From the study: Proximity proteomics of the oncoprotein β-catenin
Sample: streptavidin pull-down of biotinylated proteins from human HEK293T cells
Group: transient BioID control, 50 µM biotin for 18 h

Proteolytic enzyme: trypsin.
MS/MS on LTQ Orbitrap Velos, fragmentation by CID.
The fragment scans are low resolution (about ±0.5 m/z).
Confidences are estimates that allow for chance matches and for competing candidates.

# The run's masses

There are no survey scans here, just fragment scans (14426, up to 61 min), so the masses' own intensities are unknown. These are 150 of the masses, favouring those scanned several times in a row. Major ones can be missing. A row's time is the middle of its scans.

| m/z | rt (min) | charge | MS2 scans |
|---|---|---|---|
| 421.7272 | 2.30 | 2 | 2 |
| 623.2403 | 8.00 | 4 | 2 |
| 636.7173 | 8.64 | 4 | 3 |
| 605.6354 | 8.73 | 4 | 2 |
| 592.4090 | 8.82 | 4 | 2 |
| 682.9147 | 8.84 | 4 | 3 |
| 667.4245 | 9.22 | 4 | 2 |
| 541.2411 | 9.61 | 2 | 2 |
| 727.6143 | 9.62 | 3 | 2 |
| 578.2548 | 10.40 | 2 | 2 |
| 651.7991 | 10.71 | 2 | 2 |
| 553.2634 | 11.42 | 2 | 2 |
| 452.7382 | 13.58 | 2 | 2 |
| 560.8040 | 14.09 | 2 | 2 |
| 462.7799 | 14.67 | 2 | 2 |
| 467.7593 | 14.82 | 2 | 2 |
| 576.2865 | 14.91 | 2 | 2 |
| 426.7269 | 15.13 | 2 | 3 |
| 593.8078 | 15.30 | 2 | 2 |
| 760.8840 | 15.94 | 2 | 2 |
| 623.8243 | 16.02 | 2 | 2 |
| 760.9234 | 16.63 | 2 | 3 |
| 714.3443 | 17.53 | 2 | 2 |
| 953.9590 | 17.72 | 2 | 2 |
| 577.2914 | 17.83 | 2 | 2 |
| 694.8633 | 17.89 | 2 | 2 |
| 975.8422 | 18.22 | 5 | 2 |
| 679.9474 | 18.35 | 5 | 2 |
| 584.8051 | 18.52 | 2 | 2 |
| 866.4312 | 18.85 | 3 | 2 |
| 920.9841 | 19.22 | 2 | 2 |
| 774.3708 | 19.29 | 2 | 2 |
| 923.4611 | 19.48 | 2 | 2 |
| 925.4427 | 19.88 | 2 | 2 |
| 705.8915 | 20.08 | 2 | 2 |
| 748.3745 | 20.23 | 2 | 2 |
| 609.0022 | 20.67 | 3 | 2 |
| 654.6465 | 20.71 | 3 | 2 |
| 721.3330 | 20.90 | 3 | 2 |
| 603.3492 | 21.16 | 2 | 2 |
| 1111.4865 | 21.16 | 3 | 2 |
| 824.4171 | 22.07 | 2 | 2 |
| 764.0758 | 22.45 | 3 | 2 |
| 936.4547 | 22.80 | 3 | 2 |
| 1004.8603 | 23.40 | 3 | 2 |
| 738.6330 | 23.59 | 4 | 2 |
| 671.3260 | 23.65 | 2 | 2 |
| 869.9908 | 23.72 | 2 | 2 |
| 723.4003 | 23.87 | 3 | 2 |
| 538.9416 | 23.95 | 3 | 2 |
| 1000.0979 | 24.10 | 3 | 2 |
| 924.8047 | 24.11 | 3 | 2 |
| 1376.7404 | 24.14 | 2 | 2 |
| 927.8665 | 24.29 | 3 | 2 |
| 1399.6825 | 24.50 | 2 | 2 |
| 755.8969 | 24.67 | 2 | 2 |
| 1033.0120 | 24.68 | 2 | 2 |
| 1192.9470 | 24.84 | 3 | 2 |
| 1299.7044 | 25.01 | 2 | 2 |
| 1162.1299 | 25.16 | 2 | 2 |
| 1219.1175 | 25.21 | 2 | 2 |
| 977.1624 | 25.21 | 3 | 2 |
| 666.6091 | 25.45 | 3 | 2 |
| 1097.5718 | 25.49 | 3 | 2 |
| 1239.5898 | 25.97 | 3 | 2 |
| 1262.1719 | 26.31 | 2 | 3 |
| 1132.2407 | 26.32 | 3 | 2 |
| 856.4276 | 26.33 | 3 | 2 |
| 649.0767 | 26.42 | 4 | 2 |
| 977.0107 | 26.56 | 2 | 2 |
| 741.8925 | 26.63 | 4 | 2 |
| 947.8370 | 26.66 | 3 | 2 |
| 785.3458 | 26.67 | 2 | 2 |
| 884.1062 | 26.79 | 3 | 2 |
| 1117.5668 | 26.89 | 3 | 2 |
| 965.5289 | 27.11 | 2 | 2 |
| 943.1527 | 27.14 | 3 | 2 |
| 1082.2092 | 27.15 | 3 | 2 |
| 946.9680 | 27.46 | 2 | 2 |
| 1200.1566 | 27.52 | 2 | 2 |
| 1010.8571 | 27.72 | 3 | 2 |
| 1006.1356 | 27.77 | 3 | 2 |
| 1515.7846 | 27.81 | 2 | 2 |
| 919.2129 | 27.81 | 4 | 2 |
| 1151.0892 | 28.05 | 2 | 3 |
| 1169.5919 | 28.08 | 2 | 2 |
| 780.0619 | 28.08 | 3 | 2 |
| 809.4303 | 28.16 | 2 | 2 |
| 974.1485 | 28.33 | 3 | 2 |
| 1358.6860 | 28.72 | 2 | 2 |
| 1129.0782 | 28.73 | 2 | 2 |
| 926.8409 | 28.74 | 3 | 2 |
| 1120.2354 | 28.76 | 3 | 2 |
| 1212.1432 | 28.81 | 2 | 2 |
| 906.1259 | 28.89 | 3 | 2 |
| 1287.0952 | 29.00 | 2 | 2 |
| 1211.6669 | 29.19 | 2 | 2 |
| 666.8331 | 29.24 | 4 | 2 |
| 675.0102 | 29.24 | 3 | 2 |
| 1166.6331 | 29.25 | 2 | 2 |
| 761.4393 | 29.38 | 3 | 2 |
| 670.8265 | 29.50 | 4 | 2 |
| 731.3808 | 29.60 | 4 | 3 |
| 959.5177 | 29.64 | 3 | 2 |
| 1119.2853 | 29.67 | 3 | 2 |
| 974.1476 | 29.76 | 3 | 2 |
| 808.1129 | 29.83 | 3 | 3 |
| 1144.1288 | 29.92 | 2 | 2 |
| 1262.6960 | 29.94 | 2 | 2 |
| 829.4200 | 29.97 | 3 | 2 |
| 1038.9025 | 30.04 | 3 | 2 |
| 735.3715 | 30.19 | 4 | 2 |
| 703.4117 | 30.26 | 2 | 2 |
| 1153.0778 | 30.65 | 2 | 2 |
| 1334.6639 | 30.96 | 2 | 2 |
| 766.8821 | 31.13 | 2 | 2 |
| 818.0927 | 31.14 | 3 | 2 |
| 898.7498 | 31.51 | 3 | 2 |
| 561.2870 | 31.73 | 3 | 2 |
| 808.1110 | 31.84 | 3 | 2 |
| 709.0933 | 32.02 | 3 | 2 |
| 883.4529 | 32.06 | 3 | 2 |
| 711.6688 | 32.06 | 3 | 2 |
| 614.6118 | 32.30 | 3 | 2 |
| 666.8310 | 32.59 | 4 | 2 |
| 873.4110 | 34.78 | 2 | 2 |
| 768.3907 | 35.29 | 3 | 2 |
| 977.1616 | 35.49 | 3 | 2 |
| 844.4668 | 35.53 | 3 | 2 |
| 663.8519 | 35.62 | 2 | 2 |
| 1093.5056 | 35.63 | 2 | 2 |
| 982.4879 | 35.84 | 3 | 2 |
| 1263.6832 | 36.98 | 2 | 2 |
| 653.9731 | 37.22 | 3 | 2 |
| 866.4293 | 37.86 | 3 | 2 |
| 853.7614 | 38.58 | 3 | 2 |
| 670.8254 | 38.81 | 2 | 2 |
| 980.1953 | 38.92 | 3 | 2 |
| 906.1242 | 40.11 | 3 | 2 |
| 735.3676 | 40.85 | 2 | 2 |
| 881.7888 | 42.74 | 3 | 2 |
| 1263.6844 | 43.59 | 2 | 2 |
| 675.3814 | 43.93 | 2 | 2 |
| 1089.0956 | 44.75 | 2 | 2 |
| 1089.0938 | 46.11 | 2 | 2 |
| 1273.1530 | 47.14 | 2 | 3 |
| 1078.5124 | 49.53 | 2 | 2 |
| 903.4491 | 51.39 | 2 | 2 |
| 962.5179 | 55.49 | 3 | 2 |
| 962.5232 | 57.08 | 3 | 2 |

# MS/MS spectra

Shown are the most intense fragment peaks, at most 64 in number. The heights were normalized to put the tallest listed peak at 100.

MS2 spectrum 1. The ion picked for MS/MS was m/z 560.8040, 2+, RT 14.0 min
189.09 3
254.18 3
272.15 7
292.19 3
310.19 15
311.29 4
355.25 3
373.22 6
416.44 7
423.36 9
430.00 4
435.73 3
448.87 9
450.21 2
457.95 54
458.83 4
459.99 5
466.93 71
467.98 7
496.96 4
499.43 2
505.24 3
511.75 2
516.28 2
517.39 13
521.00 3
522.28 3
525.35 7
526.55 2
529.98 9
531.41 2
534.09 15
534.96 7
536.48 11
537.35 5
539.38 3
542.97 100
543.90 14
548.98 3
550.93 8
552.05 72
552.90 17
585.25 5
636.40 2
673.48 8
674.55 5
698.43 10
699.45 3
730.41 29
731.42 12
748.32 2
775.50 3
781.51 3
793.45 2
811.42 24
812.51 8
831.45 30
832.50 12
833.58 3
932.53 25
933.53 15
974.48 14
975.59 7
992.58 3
Peptide: STTTGHLIYK
Confidence: secure, 99%
Annotation:
- b2, 189.09
- b3-18, 272.15
- y2-18, 292.19
- y2, 310.19
- b4-18, 373.22
- y3, 423.36
- y8-18^2, 457.95
- y8^2, 466.93
- y9^2, 517.39
- y4, 536.48
- y4 13C, 537.35
- precursor-18^2, 552.05
- b6, 585.25
- y5, 673.48
- y5 13C, 674.55
- b7, 698.43
- b7 13C, 699.45
- y6, 730.41
- y6 13C, 731.42
- b8-18, 793.45
- b8, 811.42
- b8 13C, 812.51
- y7, 831.45
- y7 13C, 832.50
- y8, 932.53
- y8 13C, 933.53
- b9, 974.48
- b9 13C, 975.59

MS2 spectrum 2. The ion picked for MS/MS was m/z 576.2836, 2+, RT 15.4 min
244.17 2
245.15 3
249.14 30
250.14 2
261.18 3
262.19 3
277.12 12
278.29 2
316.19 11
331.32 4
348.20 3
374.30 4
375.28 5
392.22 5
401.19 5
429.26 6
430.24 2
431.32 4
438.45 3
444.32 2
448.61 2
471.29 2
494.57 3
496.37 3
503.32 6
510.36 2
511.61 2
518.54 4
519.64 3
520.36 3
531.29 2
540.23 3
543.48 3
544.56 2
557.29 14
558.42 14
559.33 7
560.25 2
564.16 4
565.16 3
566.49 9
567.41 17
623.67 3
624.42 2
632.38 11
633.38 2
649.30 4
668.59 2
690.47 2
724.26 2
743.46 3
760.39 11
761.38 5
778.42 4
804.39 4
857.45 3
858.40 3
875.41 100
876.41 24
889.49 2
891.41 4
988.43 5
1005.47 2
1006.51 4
Peptide: YIDQEELNK
Confidence: secure, 99%
Annotation:
- y2-17, 244.17
- a2, 249.14
- y2, 261.18
- b2, 277.12
- b3, 392.22
- b4, 520.36
- precursor-18^2, 567.41
- y5, 632.38
- y5 13C, 633.38
- b5, 649.30
- y6, 760.39
- b6, 778.42
- y7-18, 857.45
- y7-17, 858.40
- y7, 875.41
- y7 13C, 876.41
- b7, 891.41
- b8, 1005.47

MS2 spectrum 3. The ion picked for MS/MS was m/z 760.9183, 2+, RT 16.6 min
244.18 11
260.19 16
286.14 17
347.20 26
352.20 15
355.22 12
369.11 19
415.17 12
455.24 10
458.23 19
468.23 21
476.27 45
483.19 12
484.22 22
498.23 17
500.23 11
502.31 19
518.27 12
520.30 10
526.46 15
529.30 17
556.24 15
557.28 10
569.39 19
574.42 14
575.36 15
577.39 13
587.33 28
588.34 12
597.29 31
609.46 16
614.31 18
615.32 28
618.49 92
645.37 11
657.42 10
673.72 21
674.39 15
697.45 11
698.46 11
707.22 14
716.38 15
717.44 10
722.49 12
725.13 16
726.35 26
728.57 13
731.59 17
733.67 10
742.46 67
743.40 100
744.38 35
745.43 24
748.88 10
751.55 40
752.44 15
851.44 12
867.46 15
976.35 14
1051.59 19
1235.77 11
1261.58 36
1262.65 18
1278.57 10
Peptide: GVEPSPSPIKPGDIK
Confidence: secure, 99%
Annotation:
- y2, 260.19
- b3, 286.14
- a4, 355.22
- y4-17, 415.17
- y10^2, 526.46
- y5, 529.30
- y12^2, 618.49
- y6, 657.42
- y8, 867.46
- y10, 1051.59
- y12, 1235.77
- b13, 1261.58
- b13 13C, 1262.65

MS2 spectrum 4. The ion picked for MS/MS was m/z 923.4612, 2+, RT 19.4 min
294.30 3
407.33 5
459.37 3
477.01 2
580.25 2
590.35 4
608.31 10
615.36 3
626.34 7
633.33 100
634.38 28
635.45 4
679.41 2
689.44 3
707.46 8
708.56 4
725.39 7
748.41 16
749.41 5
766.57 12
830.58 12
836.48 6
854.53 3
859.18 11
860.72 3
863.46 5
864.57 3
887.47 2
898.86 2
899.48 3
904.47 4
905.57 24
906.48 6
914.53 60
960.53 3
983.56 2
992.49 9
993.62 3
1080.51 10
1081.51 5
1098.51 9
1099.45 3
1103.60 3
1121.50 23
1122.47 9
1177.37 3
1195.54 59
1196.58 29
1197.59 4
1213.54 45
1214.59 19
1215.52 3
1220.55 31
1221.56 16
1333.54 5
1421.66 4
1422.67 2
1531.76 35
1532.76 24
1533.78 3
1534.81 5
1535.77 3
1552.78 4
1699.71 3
Peptide: EGKPTIVEEDDPELFK
Confidence: secure, 99%
Annotation:
- y2, 294.30
- y3, 407.33
- b6-18, 608.31
- y5-18, 615.36
- b6, 626.34
- y5, 633.33
- y5 13C, 634.38
- b7-18, 707.46
- b7-18 13C, 708.56
- b7, 725.39
- y6, 748.41
- y6 13C, 749.41
- y13^2, 766.57
- y14^2, 830.58
- b8-18, 836.48
- b8, 854.53
- y15^2, 859.18
- y7, 863.46
- y7 13C, 864.57
- precursor-18^2, 914.53
- b9, 983.56
- y8, 992.49
- y8 13C, 993.62
- b10-18, 1080.51
- b10, 1098.51
- b10 13C, 1099.45
- y9-18, 1103.60
- y9, 1121.50
- y9 13C, 1122.47
- b11-18, 1195.54
- b11-18 13C, 1196.58
- b11, 1213.54
- b11 13C, 1214.59
- y10, 1220.55
- y10 13C, 1221.56
- y11, 1333.54
- b13-18, 1421.66
- y13, 1531.76
- y13 13C, 1532.76
- b14-18, 1534.81
- b14, 1552.78
- b15, 1699.71

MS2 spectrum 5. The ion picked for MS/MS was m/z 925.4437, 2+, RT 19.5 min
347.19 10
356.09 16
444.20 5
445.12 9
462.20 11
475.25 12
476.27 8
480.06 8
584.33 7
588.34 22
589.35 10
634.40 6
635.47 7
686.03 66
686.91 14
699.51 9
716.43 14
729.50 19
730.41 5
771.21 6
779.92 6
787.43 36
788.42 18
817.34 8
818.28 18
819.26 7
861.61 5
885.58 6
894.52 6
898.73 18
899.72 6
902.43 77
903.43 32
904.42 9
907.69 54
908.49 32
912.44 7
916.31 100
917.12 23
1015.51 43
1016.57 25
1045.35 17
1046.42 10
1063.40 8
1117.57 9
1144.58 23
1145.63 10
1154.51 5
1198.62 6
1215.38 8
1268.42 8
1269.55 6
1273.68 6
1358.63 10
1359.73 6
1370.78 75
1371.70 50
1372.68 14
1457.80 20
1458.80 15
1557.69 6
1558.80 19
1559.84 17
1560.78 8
Peptide: QYTSPEEIDAQLQAEK
Confidence: secure, 99%
Annotation:
- y3, 347.19
- b4-18, 462.20
- y4, 475.25
- y5, 588.34
- y5 13C, 589.35
- y12^2, 686.03
- y6, 716.43
- y13^2, 729.50
- y14^2, 779.92
- y7, 787.43
- y7 13C, 788.42
- b7-18, 817.34
- b7-17, 818.28
- b7-17 13C, 819.26
- y15^2, 861.61
- y8-17, 885.58
- y8, 902.43
- y8 13C, 903.43
- precursor-18^2, 916.31
- y9, 1015.51
- y9 13C, 1016.57
- b9-18, 1045.35
- b9, 1063.40
- b10-17, 1117.57
- y10, 1144.58
- y10 13C, 1145.63
- y11, 1273.68
- b12-17, 1358.63
- b12-17 13C, 1359.73
- y12, 1370.78
- y12 13C, 1371.70
- y13, 1457.80
- y13 13C, 1458.80
- b14-17, 1557.69
- y14, 1558.80
- y14 13C, 1559.84

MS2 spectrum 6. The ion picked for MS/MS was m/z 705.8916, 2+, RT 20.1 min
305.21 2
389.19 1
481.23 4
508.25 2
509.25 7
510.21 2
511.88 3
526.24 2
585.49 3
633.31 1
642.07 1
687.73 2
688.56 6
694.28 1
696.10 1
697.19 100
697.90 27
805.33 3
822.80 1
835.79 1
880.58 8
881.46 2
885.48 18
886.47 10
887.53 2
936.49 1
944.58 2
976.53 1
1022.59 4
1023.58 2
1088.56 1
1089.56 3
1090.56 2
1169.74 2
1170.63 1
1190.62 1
Peptide: QLFHPEQLITGK
Confidence: probable, 85%
Also possible: QIFHPEQLITGK, outside chance, 15%
Leucine and isoleucine cannot be told apart here.
Annotation (first sequence):
- b4-18, 508.25
- b4-17, 509.25
- b4-17 13C, 510.21
- y9^2, 511.88
- y10^2, 585.49
- precursor-18^2, 697.19
- b7, 880.58
- b7 13C, 881.46
- y8, 885.48
- y8 13C, 886.47
- y9, 1022.59
- y9 13C, 1023.58
- b9-17, 1089.56
- b9-17 13C, 1090.56

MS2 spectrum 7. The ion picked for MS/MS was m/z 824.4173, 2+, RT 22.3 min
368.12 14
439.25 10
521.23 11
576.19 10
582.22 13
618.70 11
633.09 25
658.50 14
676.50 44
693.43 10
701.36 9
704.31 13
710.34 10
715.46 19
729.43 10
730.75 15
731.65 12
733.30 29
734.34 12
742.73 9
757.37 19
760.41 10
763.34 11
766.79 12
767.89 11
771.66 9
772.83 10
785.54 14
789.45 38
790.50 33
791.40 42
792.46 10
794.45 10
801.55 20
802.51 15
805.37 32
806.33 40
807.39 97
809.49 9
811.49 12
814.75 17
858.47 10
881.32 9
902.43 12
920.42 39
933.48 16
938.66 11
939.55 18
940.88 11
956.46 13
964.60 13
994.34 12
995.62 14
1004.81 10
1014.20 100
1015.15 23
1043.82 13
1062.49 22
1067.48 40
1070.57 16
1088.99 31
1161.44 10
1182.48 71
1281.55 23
Peptide: LPYLVELSPDGSDSR
Confidence: probable, 90%
Annotation:
- y5, 521.23
- b6, 715.46
- y7, 733.30
- y7 13C, 734.34
- y9, 933.48
- y10, 1062.49
- y11, 1161.44

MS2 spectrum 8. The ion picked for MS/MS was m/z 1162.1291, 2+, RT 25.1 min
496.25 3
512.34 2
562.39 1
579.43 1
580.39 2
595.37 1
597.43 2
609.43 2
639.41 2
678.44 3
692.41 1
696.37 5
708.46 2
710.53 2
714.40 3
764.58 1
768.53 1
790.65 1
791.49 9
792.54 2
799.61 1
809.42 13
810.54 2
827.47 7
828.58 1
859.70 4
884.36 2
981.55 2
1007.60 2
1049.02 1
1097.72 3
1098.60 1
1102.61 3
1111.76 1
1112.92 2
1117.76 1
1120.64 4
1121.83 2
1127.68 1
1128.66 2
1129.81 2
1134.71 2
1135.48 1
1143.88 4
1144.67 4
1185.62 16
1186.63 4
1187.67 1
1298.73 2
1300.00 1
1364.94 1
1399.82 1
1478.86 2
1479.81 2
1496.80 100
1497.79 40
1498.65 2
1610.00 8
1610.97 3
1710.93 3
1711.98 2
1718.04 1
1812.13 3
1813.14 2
Peptide: LGEIVTTIPTIGFNVETVEYK
Confidence: secure, 99%
Annotation:
- y5, 639.41
- b7-18, 696.37
- b7, 714.40
- b8-18, 809.42
- b8-18 13C, 810.54
- b8, 827.47
- b8 13C, 828.58
- y8, 981.55
- b11-18, 1120.64
- b11-18 13C, 1121.83
- y10, 1185.62
- y10 13C, 1186.63
- y13, 1496.80
- y13 13C, 1497.79
- y14, 1610.00
- y14 13C, 1610.97
- y15, 1710.93
- y15 13C, 1711.98
- y16, 1812.13
- y16 13C, 1813.14

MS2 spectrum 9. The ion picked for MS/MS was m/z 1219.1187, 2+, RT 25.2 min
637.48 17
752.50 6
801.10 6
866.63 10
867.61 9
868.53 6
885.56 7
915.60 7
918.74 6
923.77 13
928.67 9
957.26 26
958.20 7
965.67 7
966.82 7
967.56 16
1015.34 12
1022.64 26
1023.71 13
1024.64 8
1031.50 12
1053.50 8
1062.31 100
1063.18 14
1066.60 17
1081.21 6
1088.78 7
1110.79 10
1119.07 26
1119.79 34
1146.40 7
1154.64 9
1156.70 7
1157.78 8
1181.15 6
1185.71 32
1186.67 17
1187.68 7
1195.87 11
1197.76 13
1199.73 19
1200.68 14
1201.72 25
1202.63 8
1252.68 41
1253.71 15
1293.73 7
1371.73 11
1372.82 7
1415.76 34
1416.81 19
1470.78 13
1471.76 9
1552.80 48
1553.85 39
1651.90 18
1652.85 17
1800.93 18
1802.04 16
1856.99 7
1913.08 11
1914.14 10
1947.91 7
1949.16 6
Peptide: SINPLGGFVHYGEVTNDFVMLK
Confidence: secure, 99%
Annotation:
- y5, 637.48
- y6, 752.50
- y7, 866.63
- b9, 885.56
- y16^2, 928.67
- y17^2, 957.26
- y8, 967.56
- b10, 1022.64
- b10 13C, 1023.71
- y19^2, 1062.31
- y9, 1066.60
- y20^2, 1119.07
- a11, 1157.78
- b11, 1185.71
- b11 13C, 1186.67
- y10, 1195.87
- y11, 1252.68
- y11 13C, 1253.71
- b13, 1371.73
- b13 13C, 1372.82
- y12, 1415.76
- y12 13C, 1416.81
- b14, 1470.78
- b14 13C, 1471.76
- y13, 1552.80
- y13 13C, 1553.85
- y14, 1651.90
- y14 13C, 1652.85
- b17, 1800.93
- b17 13C, 1802.04
- y17, 1913.08
- y17 13C, 1914.14
- b18, 1947.91

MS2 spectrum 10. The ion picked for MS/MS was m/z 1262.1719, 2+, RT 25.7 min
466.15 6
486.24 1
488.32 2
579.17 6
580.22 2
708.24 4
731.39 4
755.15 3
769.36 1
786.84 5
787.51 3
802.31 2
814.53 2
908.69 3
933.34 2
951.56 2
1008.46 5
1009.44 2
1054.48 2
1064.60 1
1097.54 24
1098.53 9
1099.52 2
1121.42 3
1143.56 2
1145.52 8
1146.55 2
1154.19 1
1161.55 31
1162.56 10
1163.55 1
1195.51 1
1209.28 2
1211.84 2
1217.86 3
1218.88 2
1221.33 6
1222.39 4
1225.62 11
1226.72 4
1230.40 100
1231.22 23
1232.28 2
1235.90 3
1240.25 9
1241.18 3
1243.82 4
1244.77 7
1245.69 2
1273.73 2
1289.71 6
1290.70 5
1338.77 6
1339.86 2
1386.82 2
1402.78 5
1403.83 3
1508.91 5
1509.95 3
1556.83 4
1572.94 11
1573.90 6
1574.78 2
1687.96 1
Peptide: [Gln->pyro-Glu]-QGALLLEQDGIIKPWM[Oxidation]GGEISLR
Confidence: secure, 98%
Annotation:
- b5, 466.15
- y4, 488.32
- b6, 579.17
- b6 13C, 580.22
- b7, 708.24
- y7, 731.39
- y14^2, 786.84
- y16^2, 908.69
- b10, 1008.46
- b10 13C, 1009.44
- b11, 1121.42
- y10, 1161.55
- y10 13C, 1162.56
- y11, 1289.71
- y11 13C, 1290.70
- y12, 1402.78
- y12 13C, 1403.83
- y14, 1572.94
- y14 13C, 1573.90

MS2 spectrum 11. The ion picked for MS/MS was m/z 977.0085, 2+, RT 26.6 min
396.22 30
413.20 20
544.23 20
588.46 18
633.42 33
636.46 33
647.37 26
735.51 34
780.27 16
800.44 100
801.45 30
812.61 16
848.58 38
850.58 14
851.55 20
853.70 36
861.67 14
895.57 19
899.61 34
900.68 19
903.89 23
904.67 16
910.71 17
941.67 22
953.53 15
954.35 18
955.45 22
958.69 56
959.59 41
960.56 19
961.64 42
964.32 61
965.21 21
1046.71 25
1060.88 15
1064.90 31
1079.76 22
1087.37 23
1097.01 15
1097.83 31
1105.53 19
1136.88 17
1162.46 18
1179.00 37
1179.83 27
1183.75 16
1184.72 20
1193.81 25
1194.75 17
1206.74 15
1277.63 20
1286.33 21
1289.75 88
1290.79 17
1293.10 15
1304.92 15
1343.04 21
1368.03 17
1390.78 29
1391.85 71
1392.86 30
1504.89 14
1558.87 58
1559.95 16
Peptide: EM[Oxidation]ATISEDVIIVTSSLTK
Confidence: secure, 99%
Annotation:
- b5-18, 544.23
- y11^2, 588.46
- y6, 636.46
- y7, 735.51
- y8, 848.58
- y9, 961.64
- b10, 1105.53
- y12, 1304.92
- a13, 1390.78
- y13, 1391.85
- y13 13C, 1392.86
- y14, 1504.89

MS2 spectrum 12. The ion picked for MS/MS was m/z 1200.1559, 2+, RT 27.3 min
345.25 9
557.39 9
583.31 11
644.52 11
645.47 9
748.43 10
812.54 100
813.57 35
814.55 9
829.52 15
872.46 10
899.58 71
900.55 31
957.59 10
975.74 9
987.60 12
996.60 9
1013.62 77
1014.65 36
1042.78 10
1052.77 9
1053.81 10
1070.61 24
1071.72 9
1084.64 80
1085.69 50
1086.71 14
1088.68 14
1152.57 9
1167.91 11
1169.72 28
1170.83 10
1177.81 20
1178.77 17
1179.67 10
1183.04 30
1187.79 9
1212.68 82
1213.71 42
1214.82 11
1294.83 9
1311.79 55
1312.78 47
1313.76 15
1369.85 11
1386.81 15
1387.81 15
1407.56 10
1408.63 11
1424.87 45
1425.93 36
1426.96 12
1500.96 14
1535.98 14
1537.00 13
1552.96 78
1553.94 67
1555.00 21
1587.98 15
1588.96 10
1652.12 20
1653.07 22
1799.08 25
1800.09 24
Peptide: SIDN[Deamidated]GIFVQLVQANSPASLVGLR
Confidence: favoured, 80%
Annotation:
- y3, 345.25
- y5, 557.39
- b6-18, 583.31
- y6, 644.52
- b7, 748.43
- y8, 812.54
- y8 13C, 813.57
- b8-18, 829.52
- y9, 899.58
- y9 13C, 900.55
- b9-18, 957.59
- y10-17, 996.60
- y10, 1013.62
- y10 13C, 1014.65
- y20^2, 1042.78
- b10-18, 1070.61
- b10-18 13C, 1071.72
- y11, 1084.64
- y11 13C, 1085.69
- b10, 1088.68
- b11-18, 1169.72
- b11-18 13C, 1170.83
- b11, 1187.79
- y12, 1212.68
- y12 13C, 1213.71
- y13-17, 1294.83
- y13, 1311.79
- y13 13C, 1312.78
- b13, 1386.81
- b13 13C, 1387.81
- y14, 1424.87
- y14 13C, 1425.93
- b14, 1500.96
- y15-17, 1535.98
- y15-17 13C, 1537.00
- y15, 1552.96
- y15 13C, 1553.94
- b15, 1587.98
- b15 13C, 1588.96
- y16, 1652.12
- y16 13C, 1653.07
- y17, 1799.08
- y17 13C, 1800.09

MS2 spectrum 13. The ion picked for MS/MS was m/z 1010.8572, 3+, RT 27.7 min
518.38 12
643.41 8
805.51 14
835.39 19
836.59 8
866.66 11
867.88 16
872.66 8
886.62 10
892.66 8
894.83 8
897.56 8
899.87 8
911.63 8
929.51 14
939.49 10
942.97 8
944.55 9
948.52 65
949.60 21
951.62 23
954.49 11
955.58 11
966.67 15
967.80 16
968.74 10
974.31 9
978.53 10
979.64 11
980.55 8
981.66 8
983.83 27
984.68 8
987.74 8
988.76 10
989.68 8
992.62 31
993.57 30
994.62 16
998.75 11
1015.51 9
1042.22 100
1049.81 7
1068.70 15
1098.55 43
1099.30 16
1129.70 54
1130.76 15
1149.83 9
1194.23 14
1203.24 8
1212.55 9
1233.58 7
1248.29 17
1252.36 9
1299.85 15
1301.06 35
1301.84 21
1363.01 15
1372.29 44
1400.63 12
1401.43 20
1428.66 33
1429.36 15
Peptide: AFADAMEVIPSTLAENAGLNPISTVTELR
Confidence: probable, 90%
Annotation:
- y4, 518.38
- y7, 805.51
- b8, 835.39
- b8 13C, 836.59
- b17^2, 866.66
- y17^2, 899.87
- b9, 948.52
- b9 13C, 949.60
- b19^2, 951.62
- y9, 1015.51
- y20^2, 1042.22
- y21^2, 1098.55
- y10, 1129.70
- y10 13C, 1130.76
- b12, 1233.58
- b25-18^2, 1248.29
- y12, 1299.85
- b27^2, 1372.29
- b28^2, 1428.66

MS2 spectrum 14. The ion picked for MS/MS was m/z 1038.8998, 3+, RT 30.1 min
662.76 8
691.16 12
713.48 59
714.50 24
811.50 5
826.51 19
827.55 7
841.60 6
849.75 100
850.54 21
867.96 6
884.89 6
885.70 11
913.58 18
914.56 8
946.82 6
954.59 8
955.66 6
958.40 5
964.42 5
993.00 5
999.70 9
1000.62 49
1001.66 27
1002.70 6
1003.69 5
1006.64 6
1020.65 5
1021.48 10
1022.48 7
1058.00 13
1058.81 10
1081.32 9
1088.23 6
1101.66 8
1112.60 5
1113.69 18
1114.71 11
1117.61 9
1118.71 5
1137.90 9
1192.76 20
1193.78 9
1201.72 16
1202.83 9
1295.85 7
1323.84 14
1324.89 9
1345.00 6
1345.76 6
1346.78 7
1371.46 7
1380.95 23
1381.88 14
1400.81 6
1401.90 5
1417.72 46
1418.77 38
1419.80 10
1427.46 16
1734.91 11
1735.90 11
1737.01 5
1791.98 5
Peptide: LVAAPLFELYDNAPGYGPIISSLPQLLSR
Confidence: probable, 90%
Annotation:
- y13^2, 691.16
- y6, 713.48
- y6 13C, 714.50
- y7, 826.51
- y7 13C, 827.55
- b8, 841.60
- y16^2, 849.75
- b16^2, 867.96
- y17^2, 884.89
- y8, 913.58
- y8 13C, 914.56
- b9, 954.59
- b9 13C, 955.66
- y19^2, 999.70
- y9, 1000.62
- b20^2, 1058.00
- y20^2, 1081.32
- b21^2, 1101.66
- y10, 1113.69
- y10 13C, 1114.71
- b10, 1117.61
- b10 13C, 1118.71
- y21^2, 1137.90
- b23-18^2, 1192.76
- b23^2, 1201.72
- y12, 1323.84
- y12 13C, 1324.89
- b12, 1346.78
- y13 or y25^2, 1380.95
- b13-17, 1400.81
- b13-17 13C, 1401.90
- b13, 1417.72
- b13 13C, 1418.77
- b27^2, 1427.46
- b16, 1734.91
- b16 13C, 1735.90
- b17, 1791.98

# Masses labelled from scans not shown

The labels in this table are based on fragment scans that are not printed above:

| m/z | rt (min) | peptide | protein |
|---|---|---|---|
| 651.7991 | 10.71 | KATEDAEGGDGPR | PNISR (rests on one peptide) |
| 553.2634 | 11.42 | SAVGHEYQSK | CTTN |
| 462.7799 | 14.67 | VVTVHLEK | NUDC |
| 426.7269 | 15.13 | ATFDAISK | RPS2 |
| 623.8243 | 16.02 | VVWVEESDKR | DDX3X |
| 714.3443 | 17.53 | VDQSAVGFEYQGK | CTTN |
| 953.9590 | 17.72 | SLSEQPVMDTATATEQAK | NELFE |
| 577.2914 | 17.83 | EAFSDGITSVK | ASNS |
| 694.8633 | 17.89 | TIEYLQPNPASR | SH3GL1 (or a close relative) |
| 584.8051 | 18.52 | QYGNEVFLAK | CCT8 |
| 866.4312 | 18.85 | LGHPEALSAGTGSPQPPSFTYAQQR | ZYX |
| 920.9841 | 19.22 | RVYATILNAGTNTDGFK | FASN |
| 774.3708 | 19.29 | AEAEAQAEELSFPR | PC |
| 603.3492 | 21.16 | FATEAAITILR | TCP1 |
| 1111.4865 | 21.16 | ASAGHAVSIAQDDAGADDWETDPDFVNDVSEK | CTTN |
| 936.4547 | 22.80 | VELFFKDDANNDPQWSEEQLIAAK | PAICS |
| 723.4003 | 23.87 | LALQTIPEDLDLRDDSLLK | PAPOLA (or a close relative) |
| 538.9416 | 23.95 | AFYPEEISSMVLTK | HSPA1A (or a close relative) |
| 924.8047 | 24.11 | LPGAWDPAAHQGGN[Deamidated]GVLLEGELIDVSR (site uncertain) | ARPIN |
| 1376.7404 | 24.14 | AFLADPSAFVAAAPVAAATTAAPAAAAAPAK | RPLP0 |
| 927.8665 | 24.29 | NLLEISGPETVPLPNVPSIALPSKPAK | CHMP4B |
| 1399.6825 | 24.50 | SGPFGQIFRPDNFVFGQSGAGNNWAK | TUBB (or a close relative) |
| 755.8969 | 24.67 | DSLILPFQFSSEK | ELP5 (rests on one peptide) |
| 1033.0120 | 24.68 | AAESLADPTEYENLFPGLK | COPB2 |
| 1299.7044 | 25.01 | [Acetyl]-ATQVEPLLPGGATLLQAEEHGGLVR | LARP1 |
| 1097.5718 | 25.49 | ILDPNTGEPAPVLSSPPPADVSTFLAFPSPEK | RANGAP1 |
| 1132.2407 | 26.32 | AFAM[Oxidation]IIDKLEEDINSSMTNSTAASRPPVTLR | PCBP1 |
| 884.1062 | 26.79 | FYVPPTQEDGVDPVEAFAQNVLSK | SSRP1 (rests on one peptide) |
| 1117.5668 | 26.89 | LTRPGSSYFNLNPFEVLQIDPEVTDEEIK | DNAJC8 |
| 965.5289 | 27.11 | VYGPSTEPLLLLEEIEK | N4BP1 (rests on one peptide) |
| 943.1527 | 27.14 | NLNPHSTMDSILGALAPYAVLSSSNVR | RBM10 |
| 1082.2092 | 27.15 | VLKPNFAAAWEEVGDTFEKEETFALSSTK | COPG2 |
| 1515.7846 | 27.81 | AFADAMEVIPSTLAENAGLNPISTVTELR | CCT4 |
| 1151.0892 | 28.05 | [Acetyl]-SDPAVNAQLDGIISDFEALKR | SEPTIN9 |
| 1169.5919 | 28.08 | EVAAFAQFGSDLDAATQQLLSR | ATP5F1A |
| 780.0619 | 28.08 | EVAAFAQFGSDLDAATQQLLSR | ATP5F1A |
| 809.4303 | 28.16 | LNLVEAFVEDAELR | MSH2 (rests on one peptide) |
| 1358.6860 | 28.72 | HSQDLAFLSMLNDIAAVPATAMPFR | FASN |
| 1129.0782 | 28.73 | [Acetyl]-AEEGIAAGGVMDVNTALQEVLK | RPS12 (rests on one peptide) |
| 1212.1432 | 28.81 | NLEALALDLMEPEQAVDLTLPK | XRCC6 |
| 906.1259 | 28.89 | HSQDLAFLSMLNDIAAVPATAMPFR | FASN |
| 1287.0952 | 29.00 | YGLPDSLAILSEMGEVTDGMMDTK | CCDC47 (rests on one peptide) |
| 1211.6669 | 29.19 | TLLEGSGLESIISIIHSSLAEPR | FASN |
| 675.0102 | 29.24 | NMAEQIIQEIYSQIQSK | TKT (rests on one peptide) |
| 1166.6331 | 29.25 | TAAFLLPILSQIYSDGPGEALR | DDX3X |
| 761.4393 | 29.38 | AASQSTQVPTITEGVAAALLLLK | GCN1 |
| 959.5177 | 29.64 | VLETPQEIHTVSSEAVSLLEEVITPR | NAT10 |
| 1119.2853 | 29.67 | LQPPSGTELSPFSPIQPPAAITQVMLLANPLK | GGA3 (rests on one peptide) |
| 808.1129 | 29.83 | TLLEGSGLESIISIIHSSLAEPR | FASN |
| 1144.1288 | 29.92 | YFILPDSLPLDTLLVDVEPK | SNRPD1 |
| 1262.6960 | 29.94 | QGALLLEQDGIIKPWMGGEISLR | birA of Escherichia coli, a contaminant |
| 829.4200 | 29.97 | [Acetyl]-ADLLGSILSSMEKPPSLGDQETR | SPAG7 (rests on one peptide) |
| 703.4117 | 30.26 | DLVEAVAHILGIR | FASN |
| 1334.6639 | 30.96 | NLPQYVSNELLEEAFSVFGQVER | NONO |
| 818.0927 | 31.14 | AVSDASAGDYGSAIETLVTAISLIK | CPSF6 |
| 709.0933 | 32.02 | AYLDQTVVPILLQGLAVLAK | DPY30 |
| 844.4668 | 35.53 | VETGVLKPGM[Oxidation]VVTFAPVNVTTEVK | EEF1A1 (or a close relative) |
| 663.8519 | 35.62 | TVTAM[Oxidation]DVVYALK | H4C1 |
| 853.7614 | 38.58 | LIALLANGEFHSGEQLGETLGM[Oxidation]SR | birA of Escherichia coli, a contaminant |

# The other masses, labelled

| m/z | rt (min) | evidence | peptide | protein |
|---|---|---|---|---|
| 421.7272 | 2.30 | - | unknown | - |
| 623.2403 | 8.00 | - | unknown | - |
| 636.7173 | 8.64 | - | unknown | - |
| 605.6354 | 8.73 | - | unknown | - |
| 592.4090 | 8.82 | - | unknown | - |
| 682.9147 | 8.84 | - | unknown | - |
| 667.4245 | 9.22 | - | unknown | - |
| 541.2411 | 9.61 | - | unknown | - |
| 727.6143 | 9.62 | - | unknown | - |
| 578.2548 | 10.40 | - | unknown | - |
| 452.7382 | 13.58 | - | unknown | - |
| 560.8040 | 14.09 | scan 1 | STTTGHLIYK | EEF1A1 (or a close relative) |
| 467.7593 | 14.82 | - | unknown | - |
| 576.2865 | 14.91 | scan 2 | YIDQEELNK | HSP90AB1 (or a close relative) |
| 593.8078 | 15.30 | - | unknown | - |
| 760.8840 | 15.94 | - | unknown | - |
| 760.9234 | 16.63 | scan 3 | GVEPSPSPIKPGDIK | UFD1 |
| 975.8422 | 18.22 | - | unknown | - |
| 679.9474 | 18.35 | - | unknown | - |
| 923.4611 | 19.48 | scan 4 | EGKPTIVEEDDPELFK | DNAJC8 |
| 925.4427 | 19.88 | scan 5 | QYTSPEEIDAQLQAEK | PDAP1 |
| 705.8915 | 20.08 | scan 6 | QLFHPEQLITGK | TUBA1B (or a close relative) |
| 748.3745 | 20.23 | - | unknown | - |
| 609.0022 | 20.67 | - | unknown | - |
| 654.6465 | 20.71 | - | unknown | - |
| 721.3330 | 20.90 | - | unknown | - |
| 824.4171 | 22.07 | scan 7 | LPYLVELSPDGSDSR | a variant or close relative of AFDN |
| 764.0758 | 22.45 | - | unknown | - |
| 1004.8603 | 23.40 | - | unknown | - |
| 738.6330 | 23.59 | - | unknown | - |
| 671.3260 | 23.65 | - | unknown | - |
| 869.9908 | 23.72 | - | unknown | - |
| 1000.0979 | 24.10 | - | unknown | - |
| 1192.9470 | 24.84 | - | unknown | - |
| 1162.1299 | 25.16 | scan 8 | LGEIVTTIPTIGFNVETVEYK | ARF1 (or a close relative) |
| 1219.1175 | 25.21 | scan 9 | SINPLGGFVHYGEVTNDFVMLK | RPL3 |
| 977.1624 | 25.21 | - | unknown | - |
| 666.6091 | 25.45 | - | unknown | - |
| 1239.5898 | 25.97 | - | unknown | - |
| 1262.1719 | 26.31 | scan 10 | [Gln->pyro-Glu]-QGALLLEQDGIIKPWM[Oxidation]GGEISLR | birA of Escherichia coli, a contaminant |
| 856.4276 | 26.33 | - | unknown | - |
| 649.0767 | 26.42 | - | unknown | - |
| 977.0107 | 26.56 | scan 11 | EM[Oxidation]ATISEDVIIVTSSLTK | COPG2 |
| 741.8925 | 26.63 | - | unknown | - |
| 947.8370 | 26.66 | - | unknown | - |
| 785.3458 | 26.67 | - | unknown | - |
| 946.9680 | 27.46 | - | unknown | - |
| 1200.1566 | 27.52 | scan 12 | SIDN[Deamidated]GIFVQLVQANSPASLVGLR (uncertain) | SDCBP, if the peptide is right |
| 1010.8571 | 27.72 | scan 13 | AFADAMEVIPSTLAENAGLNPISTVTELR | CCT4 |
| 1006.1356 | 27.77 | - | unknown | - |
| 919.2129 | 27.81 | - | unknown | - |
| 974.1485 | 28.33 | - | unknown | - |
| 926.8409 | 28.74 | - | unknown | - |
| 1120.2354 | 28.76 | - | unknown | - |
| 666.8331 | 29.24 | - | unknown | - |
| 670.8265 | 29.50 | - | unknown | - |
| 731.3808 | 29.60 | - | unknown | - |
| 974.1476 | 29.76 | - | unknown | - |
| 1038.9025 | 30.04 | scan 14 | LVAAPLFELYDNAPGYGPIISSLPQLLSR | NUDT21 |
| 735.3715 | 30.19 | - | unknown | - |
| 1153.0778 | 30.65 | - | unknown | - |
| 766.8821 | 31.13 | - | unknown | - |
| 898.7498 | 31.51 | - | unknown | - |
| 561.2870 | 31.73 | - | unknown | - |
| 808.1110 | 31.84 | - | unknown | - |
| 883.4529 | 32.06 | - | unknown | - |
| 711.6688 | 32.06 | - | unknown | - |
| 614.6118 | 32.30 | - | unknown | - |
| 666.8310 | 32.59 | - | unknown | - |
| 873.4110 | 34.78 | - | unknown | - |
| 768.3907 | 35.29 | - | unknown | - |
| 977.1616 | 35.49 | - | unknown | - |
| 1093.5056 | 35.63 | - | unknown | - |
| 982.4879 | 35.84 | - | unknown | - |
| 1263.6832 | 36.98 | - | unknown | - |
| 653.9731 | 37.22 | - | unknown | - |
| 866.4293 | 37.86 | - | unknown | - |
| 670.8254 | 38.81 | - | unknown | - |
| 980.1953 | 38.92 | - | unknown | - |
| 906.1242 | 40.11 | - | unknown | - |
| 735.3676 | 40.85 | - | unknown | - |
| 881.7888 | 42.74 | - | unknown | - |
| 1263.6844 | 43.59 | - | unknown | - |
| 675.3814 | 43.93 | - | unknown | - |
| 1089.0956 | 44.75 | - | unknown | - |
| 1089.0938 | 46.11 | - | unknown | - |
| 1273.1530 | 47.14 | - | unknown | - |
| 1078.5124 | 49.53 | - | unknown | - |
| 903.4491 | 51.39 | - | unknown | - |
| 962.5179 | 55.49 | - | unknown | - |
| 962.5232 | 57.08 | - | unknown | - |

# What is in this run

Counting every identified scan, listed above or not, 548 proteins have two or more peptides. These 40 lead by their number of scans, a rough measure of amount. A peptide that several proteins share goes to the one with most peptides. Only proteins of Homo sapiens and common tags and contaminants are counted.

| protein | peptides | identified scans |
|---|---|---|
| Bifunctional ligase/repressor BirA (birA, P06709, Escherichia coli), a common contaminant | 43 | 948 |
| Fatty acid synthase (FASN, P49327) | 98 | 213 |
| Streptavidin (P22629, Streptomyces avidinii), a common contaminant | 5 | 121 |
| T-complex protein 1 subunit theta (CCT8, P50990) | 34 | 94 |
| Tubulin alpha-1B chain (TUBA1B, P68363) (or a close relative) | 16 | 79 |
| Nucleophosmin (NPM1, P06748) | 9 | 67 |
| Heat shock 70 kDa protein 1A (HSPA1A, P0DMV8) | 22 | 55 |
| SERPINE1 mRNA-binding protein 1 (SERBP1, Q8NC51) | 16 | 53 |
| Transgelin-2 (TAGLN2, P37802) | 6 | 47 |
| Heterogeneous nuclear ribonucleoprotein K (HNRNPK, P61978) | 18 | 44 |
| Elongation factor 1-alpha 1 (EEF1A1, P68104) (or a close relative) | 12 | 44 |
| Filamin-A (FLNA, P21333) | 35 | 39 |
| Poly [ADP-ribose] polymerase 1 (PARP1, P09874) | 26 | 33 |
| Non-POU domain-containing octamer-binding protein (NONO, Q15233) | 17 | 32 |
| Splicing factor, proline- and glutamine-rich (SFPQ, P23246) | 20 | 29 |
| Heterogeneous nuclear ribonucleoprotein U (HNRNPU, Q00839) | 20 | 28 |
| Talin-1 (TLN1, Q9Y490) | 23 | 26 |
| Heterogeneous nuclear ribonucleoproteins A2/B1 (HNRNPA2B1, P22626) | 17 | 26 |
| Heat shock cognate 71 kDa protein (HSPA8, P11142) | 21 | 25 |
| Pyruvate carboxylase, mitochondrial (PC, P11498) | 21 | 24 |
| Src substrate cortactin (CTTN, Q14247) | 20 | 23 |
| Eukaryotic translation initiation factor 5 (EIF5, P55010) | 13 | 22 |
| Eukaryotic translation initiation factor 4B (EIF4B, P23588) | 16 | 21 |
| Myosin-9 (MYH9, P35579) | 20 | 20 |
| Endoplasmic reticulum chaperone BiP (HSPA5, P11021) | 18 | 19 |
| Ran GTPase-activating protein 1 (RANGAP1, P46060) | 16 | 19 |
| Ubiquitin-associated protein 2-like (UBAP2L, Q14157) | 16 | 19 |
| Double-strand break repair protein MRE11 (MRE11, P49959) | 16 | 19 |
| Nuclear autoantigenic sperm protein (NASP, P49321) | 14 | 19 |
| Histone H2B type 1-D (H2BC5, P58876) (or a close relative) | 4 | 19 |
| Elongation factor 2 (EEF2, P13639) | 17 | 18 |
| Cold shock domain-containing protein E1 (CSDE1, O75534) | 15 | 18 |
| RuvB-like 1 (RUVBL1, Q9Y265) | 15 | 18 |
| Coatomer subunit gamma-2 (COPG2, Q9UBF2) | 11 | 18 |
| Vimentin (VIM, P08670) | 15 | 17 |
| RuvB-like 2 (RUVBL2, Q9Y230) | 15 | 17 |
| Serine-threonine kinase receptor-associated protein (STRAP, Q9Y3F4) | 11 | 17 |
| Heat shock protein HSP 90-beta (HSP90AB1, P08238) | 14 | 16 |
| PDZ and LIM domain protein 1 (PDLIM1, O00151) | 13 | 16 |
| La-related protein 1 (LARP1, Q6PKG0) | 13 | 16 |